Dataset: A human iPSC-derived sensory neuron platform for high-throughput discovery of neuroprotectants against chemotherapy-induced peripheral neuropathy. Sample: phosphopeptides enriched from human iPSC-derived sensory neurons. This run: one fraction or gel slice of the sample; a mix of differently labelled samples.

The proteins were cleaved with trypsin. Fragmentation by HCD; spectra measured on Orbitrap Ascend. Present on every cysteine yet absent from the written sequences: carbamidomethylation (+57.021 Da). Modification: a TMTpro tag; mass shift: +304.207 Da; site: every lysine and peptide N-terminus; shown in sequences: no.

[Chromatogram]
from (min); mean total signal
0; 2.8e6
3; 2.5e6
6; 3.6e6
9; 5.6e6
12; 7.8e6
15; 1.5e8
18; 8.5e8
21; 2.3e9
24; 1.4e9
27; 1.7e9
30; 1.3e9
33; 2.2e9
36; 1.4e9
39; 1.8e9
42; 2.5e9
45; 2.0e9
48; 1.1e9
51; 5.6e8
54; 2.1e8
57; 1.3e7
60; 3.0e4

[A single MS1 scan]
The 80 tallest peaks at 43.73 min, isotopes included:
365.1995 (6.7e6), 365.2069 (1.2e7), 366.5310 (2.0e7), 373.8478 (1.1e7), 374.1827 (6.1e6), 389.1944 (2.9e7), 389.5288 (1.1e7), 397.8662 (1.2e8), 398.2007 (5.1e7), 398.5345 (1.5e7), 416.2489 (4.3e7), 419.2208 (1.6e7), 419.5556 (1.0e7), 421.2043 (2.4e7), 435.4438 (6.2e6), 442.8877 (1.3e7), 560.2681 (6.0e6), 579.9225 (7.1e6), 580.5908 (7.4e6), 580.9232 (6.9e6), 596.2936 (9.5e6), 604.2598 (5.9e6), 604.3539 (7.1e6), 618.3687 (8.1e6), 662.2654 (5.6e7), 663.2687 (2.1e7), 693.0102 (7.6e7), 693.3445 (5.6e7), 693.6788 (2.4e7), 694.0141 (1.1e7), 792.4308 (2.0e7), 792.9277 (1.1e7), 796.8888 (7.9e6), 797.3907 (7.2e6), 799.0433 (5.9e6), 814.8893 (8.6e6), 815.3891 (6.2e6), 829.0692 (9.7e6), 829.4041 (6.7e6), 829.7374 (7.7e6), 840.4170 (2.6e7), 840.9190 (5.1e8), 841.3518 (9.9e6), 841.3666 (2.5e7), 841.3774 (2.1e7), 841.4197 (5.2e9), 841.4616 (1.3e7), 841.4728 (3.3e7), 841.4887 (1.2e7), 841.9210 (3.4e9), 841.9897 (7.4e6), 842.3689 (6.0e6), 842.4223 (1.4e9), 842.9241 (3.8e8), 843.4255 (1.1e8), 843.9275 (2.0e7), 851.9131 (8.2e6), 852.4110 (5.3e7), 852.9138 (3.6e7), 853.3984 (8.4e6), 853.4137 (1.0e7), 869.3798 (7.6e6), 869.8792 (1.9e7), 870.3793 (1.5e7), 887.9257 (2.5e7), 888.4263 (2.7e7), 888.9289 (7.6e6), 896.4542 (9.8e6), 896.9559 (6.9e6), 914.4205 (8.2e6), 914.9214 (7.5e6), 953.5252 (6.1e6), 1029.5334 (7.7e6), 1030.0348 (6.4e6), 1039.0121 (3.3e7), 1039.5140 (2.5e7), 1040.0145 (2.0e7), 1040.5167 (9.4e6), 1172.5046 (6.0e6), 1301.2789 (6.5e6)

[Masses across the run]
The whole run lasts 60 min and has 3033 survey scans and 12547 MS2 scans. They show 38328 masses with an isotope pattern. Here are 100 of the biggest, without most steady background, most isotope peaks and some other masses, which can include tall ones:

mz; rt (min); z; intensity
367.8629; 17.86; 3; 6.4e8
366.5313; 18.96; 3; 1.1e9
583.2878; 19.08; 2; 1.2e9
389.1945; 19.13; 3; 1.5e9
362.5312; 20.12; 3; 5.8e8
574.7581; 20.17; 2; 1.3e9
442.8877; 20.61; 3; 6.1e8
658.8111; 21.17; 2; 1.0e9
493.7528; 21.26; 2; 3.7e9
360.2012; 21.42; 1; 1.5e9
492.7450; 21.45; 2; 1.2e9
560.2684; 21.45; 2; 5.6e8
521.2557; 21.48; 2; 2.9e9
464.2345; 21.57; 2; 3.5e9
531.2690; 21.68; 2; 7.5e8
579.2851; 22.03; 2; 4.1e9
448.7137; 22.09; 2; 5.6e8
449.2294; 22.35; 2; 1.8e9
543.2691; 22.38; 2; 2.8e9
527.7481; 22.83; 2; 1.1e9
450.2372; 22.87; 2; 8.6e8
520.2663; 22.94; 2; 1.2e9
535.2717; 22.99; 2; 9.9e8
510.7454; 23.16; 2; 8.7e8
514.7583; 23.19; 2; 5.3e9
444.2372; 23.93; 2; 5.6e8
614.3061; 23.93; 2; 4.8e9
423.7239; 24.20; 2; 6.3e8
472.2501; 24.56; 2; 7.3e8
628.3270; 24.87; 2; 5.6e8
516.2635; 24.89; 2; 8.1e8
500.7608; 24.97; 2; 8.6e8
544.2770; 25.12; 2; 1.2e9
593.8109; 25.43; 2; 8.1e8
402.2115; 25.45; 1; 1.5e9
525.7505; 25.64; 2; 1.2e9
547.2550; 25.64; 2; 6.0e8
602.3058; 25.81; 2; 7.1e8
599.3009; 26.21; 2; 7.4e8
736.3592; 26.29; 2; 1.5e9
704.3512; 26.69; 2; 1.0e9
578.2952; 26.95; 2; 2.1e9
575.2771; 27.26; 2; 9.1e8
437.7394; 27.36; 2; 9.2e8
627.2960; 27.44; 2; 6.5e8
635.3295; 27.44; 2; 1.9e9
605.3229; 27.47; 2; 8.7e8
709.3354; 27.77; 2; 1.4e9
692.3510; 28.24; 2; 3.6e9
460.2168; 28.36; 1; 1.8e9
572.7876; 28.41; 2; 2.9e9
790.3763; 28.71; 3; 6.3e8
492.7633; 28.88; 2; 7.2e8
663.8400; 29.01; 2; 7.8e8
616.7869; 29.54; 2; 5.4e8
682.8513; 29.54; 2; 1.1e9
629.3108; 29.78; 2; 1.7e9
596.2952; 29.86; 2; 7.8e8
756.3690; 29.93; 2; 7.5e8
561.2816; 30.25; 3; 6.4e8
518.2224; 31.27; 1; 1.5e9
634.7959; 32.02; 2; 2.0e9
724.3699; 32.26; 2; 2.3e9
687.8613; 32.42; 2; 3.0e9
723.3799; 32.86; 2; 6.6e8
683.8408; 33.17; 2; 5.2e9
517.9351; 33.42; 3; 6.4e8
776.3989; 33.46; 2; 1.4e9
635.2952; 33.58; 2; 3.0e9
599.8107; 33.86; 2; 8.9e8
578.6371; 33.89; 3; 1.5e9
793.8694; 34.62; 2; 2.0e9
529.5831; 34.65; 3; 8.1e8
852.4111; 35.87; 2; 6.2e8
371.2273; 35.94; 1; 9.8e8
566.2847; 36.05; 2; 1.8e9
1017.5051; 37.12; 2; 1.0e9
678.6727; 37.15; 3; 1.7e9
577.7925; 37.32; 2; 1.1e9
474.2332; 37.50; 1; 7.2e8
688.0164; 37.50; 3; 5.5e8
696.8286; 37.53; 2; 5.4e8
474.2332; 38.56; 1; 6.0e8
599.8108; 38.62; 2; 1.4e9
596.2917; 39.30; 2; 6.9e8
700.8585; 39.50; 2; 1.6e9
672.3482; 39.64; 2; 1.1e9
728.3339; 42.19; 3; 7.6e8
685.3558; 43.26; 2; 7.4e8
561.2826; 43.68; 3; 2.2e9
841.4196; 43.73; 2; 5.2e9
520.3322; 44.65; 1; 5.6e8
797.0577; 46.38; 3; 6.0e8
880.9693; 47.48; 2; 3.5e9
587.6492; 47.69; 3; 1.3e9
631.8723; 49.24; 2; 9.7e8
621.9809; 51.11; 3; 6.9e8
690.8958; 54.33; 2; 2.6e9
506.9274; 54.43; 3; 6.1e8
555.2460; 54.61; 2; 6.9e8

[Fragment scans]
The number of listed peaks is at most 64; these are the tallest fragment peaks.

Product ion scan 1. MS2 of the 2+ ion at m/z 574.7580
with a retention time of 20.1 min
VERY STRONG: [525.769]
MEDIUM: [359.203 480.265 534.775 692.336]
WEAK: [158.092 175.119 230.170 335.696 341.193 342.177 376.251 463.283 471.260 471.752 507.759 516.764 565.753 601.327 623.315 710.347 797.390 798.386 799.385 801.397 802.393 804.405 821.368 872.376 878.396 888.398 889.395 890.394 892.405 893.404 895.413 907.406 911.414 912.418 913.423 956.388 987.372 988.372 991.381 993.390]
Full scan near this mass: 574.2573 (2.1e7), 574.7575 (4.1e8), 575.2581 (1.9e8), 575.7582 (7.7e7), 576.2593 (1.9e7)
Fragment matches:
175.119 → y1 +R
359.203 → y3 +PS
376.251 → b1 +A
463.283 → b2 +S
623.315 → b3 +C
158.092 → y1-NH3
341.193 → y3-H2O
342.177 → y3-NH3
692.336 → b4-H3PO4
956.388 → b6-H2O
525.769 → prec-H3PO4++
565.753 → prec-H2O++
Hits: {"ASCS[Phospho]PSR": 0.98}

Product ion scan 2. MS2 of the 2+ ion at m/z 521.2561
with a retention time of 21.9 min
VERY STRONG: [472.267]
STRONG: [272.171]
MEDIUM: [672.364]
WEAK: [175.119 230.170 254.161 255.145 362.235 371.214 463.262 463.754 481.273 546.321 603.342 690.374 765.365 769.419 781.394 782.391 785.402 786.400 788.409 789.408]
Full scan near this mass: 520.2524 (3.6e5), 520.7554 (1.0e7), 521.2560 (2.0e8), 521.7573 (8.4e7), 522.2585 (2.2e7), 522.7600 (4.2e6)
Fragment matches:
175.119 → y1 +R
272.171 → y2 +P
362.235 → b1 +G
546.321 → b3 +PS
603.342 → b4 +G
254.161 → y2-H2O
255.145 → y2-NH3
672.364 → b5-H3PO4
769.419 → b6-H3PO4
472.267 → prec-H3PO4++
Hits: {"GPSGS[Phospho]PR": 0.99}

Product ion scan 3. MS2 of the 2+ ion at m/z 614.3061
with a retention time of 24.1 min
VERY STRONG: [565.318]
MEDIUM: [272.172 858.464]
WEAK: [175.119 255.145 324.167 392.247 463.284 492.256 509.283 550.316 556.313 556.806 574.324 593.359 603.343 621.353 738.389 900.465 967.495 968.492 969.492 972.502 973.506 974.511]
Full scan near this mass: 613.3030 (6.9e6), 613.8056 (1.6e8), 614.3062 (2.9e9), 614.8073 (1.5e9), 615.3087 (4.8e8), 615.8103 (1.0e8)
Fragment matches:
175.119 → y1 +R
272.172 → y2 +P
392.247 → b1 +S
463.284 → b2 +A
550.316 → b3 +S
621.353 → b4 +A
255.145 → y2-NH3
509.283 → y5-H3PO4
738.389 → y8-H3PO4
603.343 → b4-H2O
858.464 → b7-H3PO4
593.359 → a4
565.318 → prec-H3PO4++
Hits: {"SASAPAS[Phospho]PR": 0.99}

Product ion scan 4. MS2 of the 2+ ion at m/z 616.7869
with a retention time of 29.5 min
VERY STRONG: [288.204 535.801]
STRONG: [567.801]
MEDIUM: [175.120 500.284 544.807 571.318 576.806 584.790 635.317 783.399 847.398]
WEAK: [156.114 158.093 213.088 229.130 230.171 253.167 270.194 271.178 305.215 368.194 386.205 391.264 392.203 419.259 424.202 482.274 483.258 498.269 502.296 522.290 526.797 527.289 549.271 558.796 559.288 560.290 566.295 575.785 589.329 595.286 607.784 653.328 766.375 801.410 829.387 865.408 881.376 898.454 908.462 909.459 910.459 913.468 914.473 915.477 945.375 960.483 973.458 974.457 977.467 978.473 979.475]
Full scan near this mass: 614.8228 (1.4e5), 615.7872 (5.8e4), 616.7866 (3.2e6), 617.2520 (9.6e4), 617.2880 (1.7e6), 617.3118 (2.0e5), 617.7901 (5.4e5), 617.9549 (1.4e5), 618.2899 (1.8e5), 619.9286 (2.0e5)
Fragment matches:
175.120 → y1 +R
288.204 → y2 +L
500.284 → y4 +PD
419.259 → b1 +N
566.295 → b2 +M[Oxidation]
945.375 → b5 +S[Phospho]PD
158.093 → y1-NH3
270.194 → y2-H2O
271.178 → y2-NH3
386.205 → y3-NH3
482.274 → y4-H2O
483.258 → y4-NH3
502.296 → b2-CH4SO
549.271 → b2-NH3
635.317 → b3-H3PO4
847.398 → b5-H3PO4
881.376 → b5-CH4SO
960.483 → b6-H3PO4
391.264 → a1
567.801 → prec-H3PO4++
584.790 → prec-CH4SO++
607.784 → prec-H2O++
213.088 → internal PD
305.215 → cleaved tag
Hits: {"NM[Oxidation]S[Phospho]PDLR": 0.99}

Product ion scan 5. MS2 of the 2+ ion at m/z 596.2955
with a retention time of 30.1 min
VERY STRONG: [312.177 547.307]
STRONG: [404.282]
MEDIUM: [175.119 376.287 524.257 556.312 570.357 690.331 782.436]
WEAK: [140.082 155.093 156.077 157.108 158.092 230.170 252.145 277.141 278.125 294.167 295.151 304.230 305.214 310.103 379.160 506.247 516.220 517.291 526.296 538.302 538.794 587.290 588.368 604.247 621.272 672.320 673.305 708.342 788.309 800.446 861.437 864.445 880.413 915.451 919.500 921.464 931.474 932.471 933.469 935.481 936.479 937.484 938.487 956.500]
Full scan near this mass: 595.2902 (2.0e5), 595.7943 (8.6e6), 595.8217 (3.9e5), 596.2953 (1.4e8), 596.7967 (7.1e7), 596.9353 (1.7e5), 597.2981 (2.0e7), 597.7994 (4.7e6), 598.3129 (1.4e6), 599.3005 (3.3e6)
Fragment matches:
175.119 → y1 +R
312.177 → y2 +H
524.257 → y4 +PD
788.309 → y6 +PS[Phospho]
404.282 → b1 +V
880.413 → b5
157.108 → y1-H2O
158.092 → y1-NH3
294.167 → y2-H2O
295.151 → y2-NH3
506.247 → y4-H2O
690.331 → y6-H3PO4
570.357 → b3-H3PO4
782.436 → b5-H3PO4
919.500 → b6-H3PO4
376.287 → a1
547.307 → prec-H3PO4++
587.290 → prec-H2O++
305.214 → cleaved tag
Hits: {"VPS[Phospho]PDHR": 0.98}

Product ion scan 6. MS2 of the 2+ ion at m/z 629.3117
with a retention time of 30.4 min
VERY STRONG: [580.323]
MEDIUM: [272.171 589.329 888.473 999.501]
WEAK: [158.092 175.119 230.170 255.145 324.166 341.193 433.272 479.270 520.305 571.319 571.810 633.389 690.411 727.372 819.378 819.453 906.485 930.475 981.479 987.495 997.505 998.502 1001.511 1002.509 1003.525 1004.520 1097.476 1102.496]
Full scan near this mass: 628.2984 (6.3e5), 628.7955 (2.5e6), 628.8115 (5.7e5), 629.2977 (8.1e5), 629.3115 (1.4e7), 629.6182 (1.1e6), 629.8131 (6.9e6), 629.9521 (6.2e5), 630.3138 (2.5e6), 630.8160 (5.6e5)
Fragment matches:
175.119 → y1 +R
272.171 → y2 +P
433.272 → b1 +Q
520.305 → b2 +S
633.389 → b3 +L
690.411 → b4 +G
819.453 → b5 +E
158.092 → y1-NH3
255.145 → y2-NH3
341.193 → y3-H3PO4
727.372 → y7-H3PO4
888.473 → b6-H3PO4
580.323 → prec-H3PO4++
Hits: {"QSLGES[Phospho]PR": 0.99}

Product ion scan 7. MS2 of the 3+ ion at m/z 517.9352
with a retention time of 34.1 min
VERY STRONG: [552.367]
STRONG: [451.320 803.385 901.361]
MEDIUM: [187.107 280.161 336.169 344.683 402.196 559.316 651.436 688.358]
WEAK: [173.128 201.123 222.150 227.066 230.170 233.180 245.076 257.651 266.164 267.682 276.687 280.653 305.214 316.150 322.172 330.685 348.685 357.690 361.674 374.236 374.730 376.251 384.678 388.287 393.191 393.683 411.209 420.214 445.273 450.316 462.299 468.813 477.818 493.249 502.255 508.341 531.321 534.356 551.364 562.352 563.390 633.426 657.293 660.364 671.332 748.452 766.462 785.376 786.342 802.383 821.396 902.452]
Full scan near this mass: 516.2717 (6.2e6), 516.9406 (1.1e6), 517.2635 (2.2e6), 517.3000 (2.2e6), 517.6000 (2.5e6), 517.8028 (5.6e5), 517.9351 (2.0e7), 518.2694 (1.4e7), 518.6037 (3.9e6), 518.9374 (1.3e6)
Fragment matches:
451.320 → y1 +K
552.367 → y2 +T
276.687 → y2++
651.436 → y3 +V
766.462 → y4 +D
376.251 → b1 +A
657.293 → b3 +S[Phospho]N
786.342 → b4 +E
901.361 → b5 +D
534.356 → y2-H2O
267.682 → y2-H2O++
633.426 → y3-H2O
748.452 → y4-H2O
374.730 → y4-H2O++
445.273 → b2-H3PO4
559.316 → b3-H3PO4
688.358 → b4-H3PO4
803.385 → b5-H3PO4
902.452 → b6-H3PO4
173.128 → internal VT-CO
201.123 → internal VT
227.066 → internal ED-H2O
245.076 → internal ED
316.150 → internal DVT
305.214 → cleaved tag
Hits: {"AS[Phospho]NEDVTK": 0.99}

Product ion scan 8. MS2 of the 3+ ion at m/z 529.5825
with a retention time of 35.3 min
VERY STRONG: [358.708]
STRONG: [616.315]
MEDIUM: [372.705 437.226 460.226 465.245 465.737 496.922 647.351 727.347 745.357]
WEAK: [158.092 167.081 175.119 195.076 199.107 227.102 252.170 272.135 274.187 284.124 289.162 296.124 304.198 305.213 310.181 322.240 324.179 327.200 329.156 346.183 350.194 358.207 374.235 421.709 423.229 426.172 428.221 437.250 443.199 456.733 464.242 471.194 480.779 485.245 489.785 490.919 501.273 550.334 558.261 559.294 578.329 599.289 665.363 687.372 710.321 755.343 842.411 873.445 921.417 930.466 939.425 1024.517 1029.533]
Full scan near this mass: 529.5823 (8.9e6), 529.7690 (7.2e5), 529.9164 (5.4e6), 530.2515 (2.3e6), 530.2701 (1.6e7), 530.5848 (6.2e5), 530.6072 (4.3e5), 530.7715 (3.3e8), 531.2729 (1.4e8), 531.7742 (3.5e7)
Fragment matches:
175.119 → y1 +R
289.162 → y2 +N
346.183 → y3 +G
460.226 → y4 +N
559.294 → y5 +V
616.315 → y6 +G
745.357 → y7 +E
842.411 → y8 +P
421.709 → y8++
465.245 → b1 +C
578.329 → b2 +I
158.092 → y1-NH3
272.135 → y2-NH3
329.156 → y3-NH3
443.199 → y4-NH3
599.289 → y6-NH3
727.347 → y7-H2O
1024.517 → y10-H3PO4
647.351 → b3-H3PO4
873.445 → b5-H3PO4
930.466 → b6-H3PO4
1029.533 → b7-H3PO4
437.250 → a1
550.334 → a2
496.922 → prec-H3PO4+++
199.107 → internal PE-CO
227.102 → internal PE
284.124 → internal PEG
305.213 → cleaved tag
Hits: {"CIS[Phospho]PEGVNGNR": 0.99}

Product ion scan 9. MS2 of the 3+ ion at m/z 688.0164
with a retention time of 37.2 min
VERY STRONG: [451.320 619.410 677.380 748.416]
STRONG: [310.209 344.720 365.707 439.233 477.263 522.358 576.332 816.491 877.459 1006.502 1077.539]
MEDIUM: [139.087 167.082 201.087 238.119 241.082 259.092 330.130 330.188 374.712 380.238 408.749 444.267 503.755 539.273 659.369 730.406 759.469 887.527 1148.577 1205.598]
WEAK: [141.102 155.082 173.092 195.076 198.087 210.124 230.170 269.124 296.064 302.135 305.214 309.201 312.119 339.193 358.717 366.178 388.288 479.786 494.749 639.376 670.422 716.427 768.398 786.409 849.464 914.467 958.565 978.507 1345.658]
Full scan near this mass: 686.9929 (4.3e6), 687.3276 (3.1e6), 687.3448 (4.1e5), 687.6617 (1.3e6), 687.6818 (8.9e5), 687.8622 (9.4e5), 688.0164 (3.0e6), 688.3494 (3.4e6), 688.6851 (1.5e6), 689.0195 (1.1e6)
Fragment matches:
451.320 → y1 +K
522.358 → y2 +A
619.410 → y3 +P
310.209 → y3++
786.409 → y4 +S[Phospho]
914.467 → y6 +GA
477.263 → b2 +GD
576.332 → b3 +V
677.380 → b4 +T
748.416 → b5 +A
877.459 → b6 +E
1006.502 → b7 +E
1077.539 → b8 +A
1148.577 → b9 +A
1205.598 → b10 +G
768.398 → y4-H2O
344.720 → y4-H3PO4++
759.469 → y5-H3PO4
380.238 → y5-H3PO4++
816.491 → y6-H3PO4
408.749 → y6-H3PO4++
887.527 → y7-H3PO4
444.267 → y7-H3PO4++
958.565 → y8-H3PO4
479.786 → y8-H3PO4++
659.369 → b4-H2O
730.406 → b5-H2O
1345.658 → b12-H3PO4
849.464 → a6
978.507 → a7
155.082 → internal TA-H2O
173.092 → internal TA
201.087 → internal AE
241.082 → internal EE-H2O
259.092 → internal EE
296.064 → internal GAS[Phospho]
302.135 → internal TAE
312.119 → internal AEE-H2O
330.130 → internal AEE
305.214 → cleaved tag
Hits: {"GDVTAEEAAGAS[Phospho]PAK": 0.99}

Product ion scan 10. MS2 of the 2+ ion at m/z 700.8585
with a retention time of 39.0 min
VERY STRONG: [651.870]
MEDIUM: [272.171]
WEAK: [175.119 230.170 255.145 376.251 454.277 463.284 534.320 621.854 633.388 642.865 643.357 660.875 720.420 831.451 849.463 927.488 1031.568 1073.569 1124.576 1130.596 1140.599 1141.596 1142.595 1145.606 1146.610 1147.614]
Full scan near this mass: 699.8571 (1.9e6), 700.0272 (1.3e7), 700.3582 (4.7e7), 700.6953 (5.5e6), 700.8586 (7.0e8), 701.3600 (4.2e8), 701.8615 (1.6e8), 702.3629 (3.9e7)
Fragment matches:
175.119 → y1 +R
272.171 → y2 +P
376.251 → b1 +A
463.284 → b2 +S
534.320 → b3 +A
633.388 → b4 +V
720.420 → b5 +S
849.463 → b6 +E
255.145 → y2-NH3
454.277 → y4-H3PO4
927.488 → y9-H3PO4
831.451 → b6-H2O
1031.568 → b8-H3PO4
651.870 → prec-H3PO4++
Hits: {"ASAVSELS[Phospho]PR": 0.99}

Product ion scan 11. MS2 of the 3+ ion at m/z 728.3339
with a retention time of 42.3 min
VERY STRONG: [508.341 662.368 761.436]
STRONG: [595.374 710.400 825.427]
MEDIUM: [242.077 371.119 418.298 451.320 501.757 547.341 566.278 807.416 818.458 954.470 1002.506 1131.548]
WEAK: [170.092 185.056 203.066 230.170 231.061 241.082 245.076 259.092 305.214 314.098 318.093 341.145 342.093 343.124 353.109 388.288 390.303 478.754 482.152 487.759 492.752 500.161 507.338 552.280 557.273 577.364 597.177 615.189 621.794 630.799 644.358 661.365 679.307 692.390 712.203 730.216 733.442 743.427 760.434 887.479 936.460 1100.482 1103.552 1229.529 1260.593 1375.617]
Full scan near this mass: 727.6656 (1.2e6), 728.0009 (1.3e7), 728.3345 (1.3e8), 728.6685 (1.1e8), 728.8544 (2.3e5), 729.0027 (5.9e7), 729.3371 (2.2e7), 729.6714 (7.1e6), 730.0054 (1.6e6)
Fragment matches:
451.320 → y1 +K
508.341 → y2 +G
595.374 → y3 +S
710.400 → y4 +D
825.427 → y5 +D
954.470 → y6 +E
418.298 → b1 +I
547.341 → b2 +E
662.368 → b3 +D
761.436 → b4 +V
818.458 → b5 +G
1100.482 → b7 +S[Phospho]D
1229.529 → b8 +E
577.364 → y3-H2O
692.390 → y4-H2O
807.416 → y5-H2O
936.460 → y6-H2O
644.358 → b3-H2O
743.427 → b4-H2O
887.479 → b6-H3PO4
1002.506 → b7-H3PO4
1131.548 → b8-H3PO4
1260.593 → b9-H3PO4
1375.617 → b10-H3PO4
390.303 → a1
733.442 → a4
185.056 → internal DS-H2O
203.066 → internal DS
231.061 → internal DD
241.082 → internal EE-H2O
245.076 → internal ED
259.092 → internal EE
318.093 → internal DDS
305.214 → cleaved tag
Hits: {"IEDVGS[Phospho]DEEDDSGK": 0.99}

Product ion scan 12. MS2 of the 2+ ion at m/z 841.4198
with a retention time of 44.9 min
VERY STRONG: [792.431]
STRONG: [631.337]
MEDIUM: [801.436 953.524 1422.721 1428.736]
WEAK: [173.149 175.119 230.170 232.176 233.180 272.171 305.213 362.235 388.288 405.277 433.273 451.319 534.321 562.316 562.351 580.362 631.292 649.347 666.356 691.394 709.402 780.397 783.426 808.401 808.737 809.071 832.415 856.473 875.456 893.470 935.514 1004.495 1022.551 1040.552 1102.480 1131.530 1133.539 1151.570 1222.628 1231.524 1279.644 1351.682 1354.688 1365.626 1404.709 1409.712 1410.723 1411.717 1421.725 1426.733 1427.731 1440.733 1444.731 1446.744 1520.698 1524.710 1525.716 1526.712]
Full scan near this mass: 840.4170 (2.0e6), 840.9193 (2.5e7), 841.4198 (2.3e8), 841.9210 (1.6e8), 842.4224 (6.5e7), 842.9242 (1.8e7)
Fragment matches:
451.319 → y1 +K
580.362 → y2 +E
709.402 → y3 +E
856.473 → y4 +F
953.524 → y5 +P
362.235 → b1 +G
433.273 → b2 +A
562.316 → b3 +E
1102.480 → b7
1231.524 → b8 +E
562.351 → y2-H2O
691.394 → y3-H2O
935.514 → y5-H2O
1022.551 → y6-H3PO4
1222.628 → y8-H3PO4
631.337 → b4-H3PO4
875.456 → b6-H3PO4
1004.495 → b7-H3PO4
1133.539 → b8-H3PO4
405.277 → a2
534.321 → a3
792.431 → prec-H3PO4++
832.415 → prec-H2O++
305.213 → cleaved tag
Hits: {"GAES[Phospho]PFEEK": 0.99}

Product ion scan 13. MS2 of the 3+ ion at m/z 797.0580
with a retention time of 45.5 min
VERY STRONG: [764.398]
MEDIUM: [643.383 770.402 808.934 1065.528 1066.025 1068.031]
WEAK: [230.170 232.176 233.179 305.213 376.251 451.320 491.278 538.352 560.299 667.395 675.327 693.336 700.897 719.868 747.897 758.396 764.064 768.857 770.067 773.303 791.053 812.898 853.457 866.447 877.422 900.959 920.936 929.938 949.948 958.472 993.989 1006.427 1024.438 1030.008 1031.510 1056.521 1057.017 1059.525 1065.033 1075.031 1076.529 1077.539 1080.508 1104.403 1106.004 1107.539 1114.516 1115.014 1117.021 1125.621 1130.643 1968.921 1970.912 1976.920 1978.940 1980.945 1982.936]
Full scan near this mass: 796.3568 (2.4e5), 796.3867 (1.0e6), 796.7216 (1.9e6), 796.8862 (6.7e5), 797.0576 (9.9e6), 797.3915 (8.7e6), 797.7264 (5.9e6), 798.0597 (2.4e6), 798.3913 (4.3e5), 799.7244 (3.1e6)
Fragment matches:
451.320 → y1 +K
538.352 → y2 +S
667.395 → y3 +E
853.457 → y5 +GE
643.383 → y6++ +K
700.897 → y7++ +D
808.934 → y9++ +SE
866.447 → y10++ +D
949.948 → y11++ +S[Phospho]
376.251 → b1 +A
491.278 → b2 +D
773.303 → b4 +S[Phospho]D
1104.403 → b7 +SED
768.857 → b8++ +K
900.959 → y11-H3PO4++
958.472 → y12-H3PO4++
560.299 → b3-H3PO4
675.327 → b4-H3PO4
1006.427 → b7-H3PO4
719.868 → b8-H3PO4++
812.898 → b10-H3PO4++
877.422 → b11-H3PO4++
920.936 → b12-H3PO4++
764.398 → prec-H3PO4+++
791.053 → prec-H2O+++
305.213 → cleaved tag
Hits: {"ADS[Phospho]DSEDKGEESK": 0.99}

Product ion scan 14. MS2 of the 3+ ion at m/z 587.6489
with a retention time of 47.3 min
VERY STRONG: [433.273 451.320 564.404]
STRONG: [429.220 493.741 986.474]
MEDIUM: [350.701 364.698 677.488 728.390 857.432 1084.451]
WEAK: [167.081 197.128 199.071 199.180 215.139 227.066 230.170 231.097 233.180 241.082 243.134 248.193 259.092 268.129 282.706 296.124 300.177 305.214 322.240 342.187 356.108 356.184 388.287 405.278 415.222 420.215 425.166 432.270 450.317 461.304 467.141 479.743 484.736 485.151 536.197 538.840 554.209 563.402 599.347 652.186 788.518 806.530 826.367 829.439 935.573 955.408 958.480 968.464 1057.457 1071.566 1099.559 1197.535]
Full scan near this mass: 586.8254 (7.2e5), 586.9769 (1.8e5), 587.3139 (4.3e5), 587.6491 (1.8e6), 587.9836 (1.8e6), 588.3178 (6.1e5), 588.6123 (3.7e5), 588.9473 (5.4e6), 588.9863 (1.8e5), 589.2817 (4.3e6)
Fragment matches:
451.320 → y1 +K
564.404 → y2 +I
282.706 → y2++
677.488 → y3 +I
806.530 → y4 +E
935.573 → y5 +E
433.273 → b1 +Q
826.367 → b4 +PS[Phospho]E
955.408 → b5 +E
1084.451 → b6 +E
1197.535 → b7 +I
788.518 → y4-H2O
599.347 → b3-H3PO4
728.390 → b4-H3PO4
857.432 → b5-H3PO4
986.474 → b6-H3PO4
1099.559 → b7-H3PO4
405.278 → a1
215.139 → internal EI-CO
231.097 → internal EE-CO
241.082 → internal EE-H2O
243.134 → internal EI
259.092 → internal EE
652.186 → internal PS[Phospho]EEE
305.214 → cleaved tag
Hits: {"QPS[Phospho]EEEIIK": 0.95}

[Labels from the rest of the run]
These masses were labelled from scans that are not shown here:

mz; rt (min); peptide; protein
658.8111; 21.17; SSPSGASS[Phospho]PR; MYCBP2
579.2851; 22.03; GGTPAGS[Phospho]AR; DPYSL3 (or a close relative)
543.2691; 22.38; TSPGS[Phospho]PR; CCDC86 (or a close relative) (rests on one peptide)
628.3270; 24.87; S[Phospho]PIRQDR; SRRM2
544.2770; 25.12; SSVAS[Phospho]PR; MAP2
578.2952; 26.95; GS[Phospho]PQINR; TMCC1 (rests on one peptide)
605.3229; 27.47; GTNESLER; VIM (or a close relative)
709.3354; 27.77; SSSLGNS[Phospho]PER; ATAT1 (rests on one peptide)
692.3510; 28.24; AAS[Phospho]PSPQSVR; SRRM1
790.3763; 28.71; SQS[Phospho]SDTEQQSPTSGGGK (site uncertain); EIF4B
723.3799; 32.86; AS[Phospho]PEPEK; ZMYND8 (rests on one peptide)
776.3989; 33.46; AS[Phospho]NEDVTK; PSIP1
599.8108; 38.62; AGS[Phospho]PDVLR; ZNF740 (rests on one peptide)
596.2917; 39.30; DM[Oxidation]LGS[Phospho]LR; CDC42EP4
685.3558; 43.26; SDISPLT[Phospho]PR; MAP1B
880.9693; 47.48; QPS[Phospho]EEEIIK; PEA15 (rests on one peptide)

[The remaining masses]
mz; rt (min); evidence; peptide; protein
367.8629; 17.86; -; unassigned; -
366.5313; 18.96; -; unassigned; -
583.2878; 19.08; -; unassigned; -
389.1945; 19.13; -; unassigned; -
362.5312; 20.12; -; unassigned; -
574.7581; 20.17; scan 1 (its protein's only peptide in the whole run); ASCS[Phospho]PSR; APBA2 (rests on one peptide)
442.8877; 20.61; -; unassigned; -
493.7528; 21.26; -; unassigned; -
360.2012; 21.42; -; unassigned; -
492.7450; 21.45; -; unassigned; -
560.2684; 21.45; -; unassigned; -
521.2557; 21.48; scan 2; GPSGS[Phospho]PR; DYNC1LI2
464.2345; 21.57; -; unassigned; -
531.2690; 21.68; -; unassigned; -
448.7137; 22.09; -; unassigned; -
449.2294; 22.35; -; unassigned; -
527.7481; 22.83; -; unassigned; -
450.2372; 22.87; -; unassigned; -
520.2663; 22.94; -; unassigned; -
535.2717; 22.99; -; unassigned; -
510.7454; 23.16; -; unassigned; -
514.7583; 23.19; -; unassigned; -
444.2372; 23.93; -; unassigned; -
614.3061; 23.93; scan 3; SASAPAS[Phospho]PR; CTNND2
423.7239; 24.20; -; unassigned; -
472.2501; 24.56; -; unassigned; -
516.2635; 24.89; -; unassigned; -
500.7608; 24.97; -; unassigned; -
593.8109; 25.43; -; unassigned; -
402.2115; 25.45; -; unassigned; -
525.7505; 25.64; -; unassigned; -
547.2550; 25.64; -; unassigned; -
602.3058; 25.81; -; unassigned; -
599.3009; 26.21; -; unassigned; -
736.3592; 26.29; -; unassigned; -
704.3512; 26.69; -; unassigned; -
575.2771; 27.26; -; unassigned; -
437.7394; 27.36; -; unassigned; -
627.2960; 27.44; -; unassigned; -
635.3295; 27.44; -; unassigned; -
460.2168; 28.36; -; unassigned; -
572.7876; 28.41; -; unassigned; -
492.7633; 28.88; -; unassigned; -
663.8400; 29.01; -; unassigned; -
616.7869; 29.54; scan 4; NM[Oxidation]S[Phospho]PDLR; ADD3
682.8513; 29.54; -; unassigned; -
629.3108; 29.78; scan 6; QSLGES[Phospho]PR; ABLIM1
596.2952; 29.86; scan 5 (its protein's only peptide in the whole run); VPS[Phospho]PDHR; PRPF38A (rests on one peptide)
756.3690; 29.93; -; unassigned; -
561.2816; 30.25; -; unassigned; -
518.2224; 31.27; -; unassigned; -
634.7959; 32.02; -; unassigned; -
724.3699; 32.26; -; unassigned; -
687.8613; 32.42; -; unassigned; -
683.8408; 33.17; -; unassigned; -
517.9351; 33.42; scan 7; AS[Phospho]NEDVTK; PSIP1
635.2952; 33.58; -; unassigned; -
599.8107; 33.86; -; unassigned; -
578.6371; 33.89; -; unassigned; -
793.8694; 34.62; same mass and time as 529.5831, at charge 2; CIS[Phospho]PEGVNGNR; DCLK2
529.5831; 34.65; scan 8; CIS[Phospho]PEGVNGNR; DCLK2
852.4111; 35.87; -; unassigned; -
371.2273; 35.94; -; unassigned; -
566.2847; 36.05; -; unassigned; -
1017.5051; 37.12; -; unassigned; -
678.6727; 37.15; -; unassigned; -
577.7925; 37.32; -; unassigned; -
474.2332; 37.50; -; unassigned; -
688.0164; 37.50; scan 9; GDVTAEEAAGAS[Phospho]PAK; MARCKSL1
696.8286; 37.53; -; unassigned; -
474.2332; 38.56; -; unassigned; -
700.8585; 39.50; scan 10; ASAVSELS[Phospho]PR; THRAP3
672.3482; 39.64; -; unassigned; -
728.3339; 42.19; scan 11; IEDVGS[Phospho]DEEDDSGK; HSP90AB1 (or a close relative)
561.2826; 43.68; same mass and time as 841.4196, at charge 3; GAES[Phospho]PFEEK; MAP1B
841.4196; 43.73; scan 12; GAES[Phospho]PFEEK; MAP1B
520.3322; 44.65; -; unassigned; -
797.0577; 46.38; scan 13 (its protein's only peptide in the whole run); ADS[Phospho]DSEDKGEESK; CBX1 (rests on one peptide)
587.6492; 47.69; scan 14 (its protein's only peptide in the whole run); QPS[Phospho]EEEIIK; PEA15 (rests on one peptide)
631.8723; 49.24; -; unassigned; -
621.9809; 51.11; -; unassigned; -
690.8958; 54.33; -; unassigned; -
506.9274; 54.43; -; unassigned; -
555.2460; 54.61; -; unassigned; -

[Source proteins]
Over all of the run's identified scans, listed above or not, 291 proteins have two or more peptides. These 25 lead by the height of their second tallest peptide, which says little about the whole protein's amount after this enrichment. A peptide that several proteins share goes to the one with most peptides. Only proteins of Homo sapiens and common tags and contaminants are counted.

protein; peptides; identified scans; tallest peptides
Microtubule-associated protein 1B (MAP1B, P46821); 17; 81; 5.2e9 7.4e8 1.2e8
Bcl-2-associated transcription factor 1 (BCLAF1, Q9NYF8); 9; 39; 3.3e9 7.4e8 3.4e7
Serine/arginine repetitive matrix protein 2 (SRRM2, Q9UQ35); 61; 363; 7.3e8 5.6e8 3.4e8
Serine/arginine repetitive matrix protein 1 (SRRM1, Q8IYB3); 20; 68; 3.6e9 4.8e8 2.0e7
Actin-binding LIM protein 1 (ABLIM1, O14639); 2; 21; 1.7e9 2.9e8
Vimentin (VIM, P08670); 7; 37; 8.7e8 2.1e8 1.4e8
Myristoylated alanine-rich C-kinase substrate (MARCKS, P29966); 9; 43; 3.5e8 1.4e8 6.6e7
RNA polymerase-associated protein LEO1 (LEO1, Q8WVC0); 6; 30; 1.8e8 1.4e8 2.4e7
Nuclear receptor corepressor 1 (NCOR1, O75376); 7; 28; 3.3e8 1.2e8 1.1e8
Bridge-like lipid transfer protein family member 1 (BLTP1, Q2LD37); 9; 30; 1.6e8 1.1e8 2.5e6
Msx2-interacting protein (SPEN, Q96T58); 6; 13; 2.0e8 1.0e8 1.6e7
Protein TANC2 (TANC2, Q9HCD6); 5; 17; 2.1e8 9.8e7 2.9e7
Tuberin (TSC2, P49815); 4; 10; 1.1e8 9.3e7 0
Microtubule-associated protein 2 (MAP2, P11137); 5; 27; 1.2e9 7.7e7 3.9e7
CLIP-associating protein 1 (CLASP1, Q7Z460); 3; 12; 1.1e8 6.7e7 1.3e6
Tight junction protein 2 (TJP2, Q9UDY2); 4; 37; 8.8e7 6.6e7 9.6e6
Heterogeneous nuclear ribonucleoprotein M (HNRNPM, P52272); 2; 11; 1.9e8 6.4e7
Protein PRRC2C (PRRC2C, Q9Y520); 4; 6; 2.7e8 5.6e7 0
Thyroid hormone receptor-associated protein 3 (THRAP3, Q9Y2W1); 4; 50; 1.6e9 5.2e7 2.3e6
Interferon regulatory factor 2-binding protein 2 (IRF2BP2, Q7Z5L9); 2; 7; 7.5e7 5.1e7
Protein PBDC1 (PBDC1, Q9BVG4); 2; 7; 9.3e7 4.3e7
RNA-binding motif protein, X chromosome (RBMX, P38159); 5; 26; 1.9e9 3.8e7 0
Catenin delta-2 (CTNND2, Q9UQB3); 9; 39; 4.8e9 3.7e7 1.2e7
Eukaryotic translation initiation factor 4B (EIF4B, P23588); 3; 12; 6.3e8 3.7e7 3.4e6
MARCKS-related protein (MARCKSL1, P49006); 4; 39; 5.5e8 3.6e7 2.1e7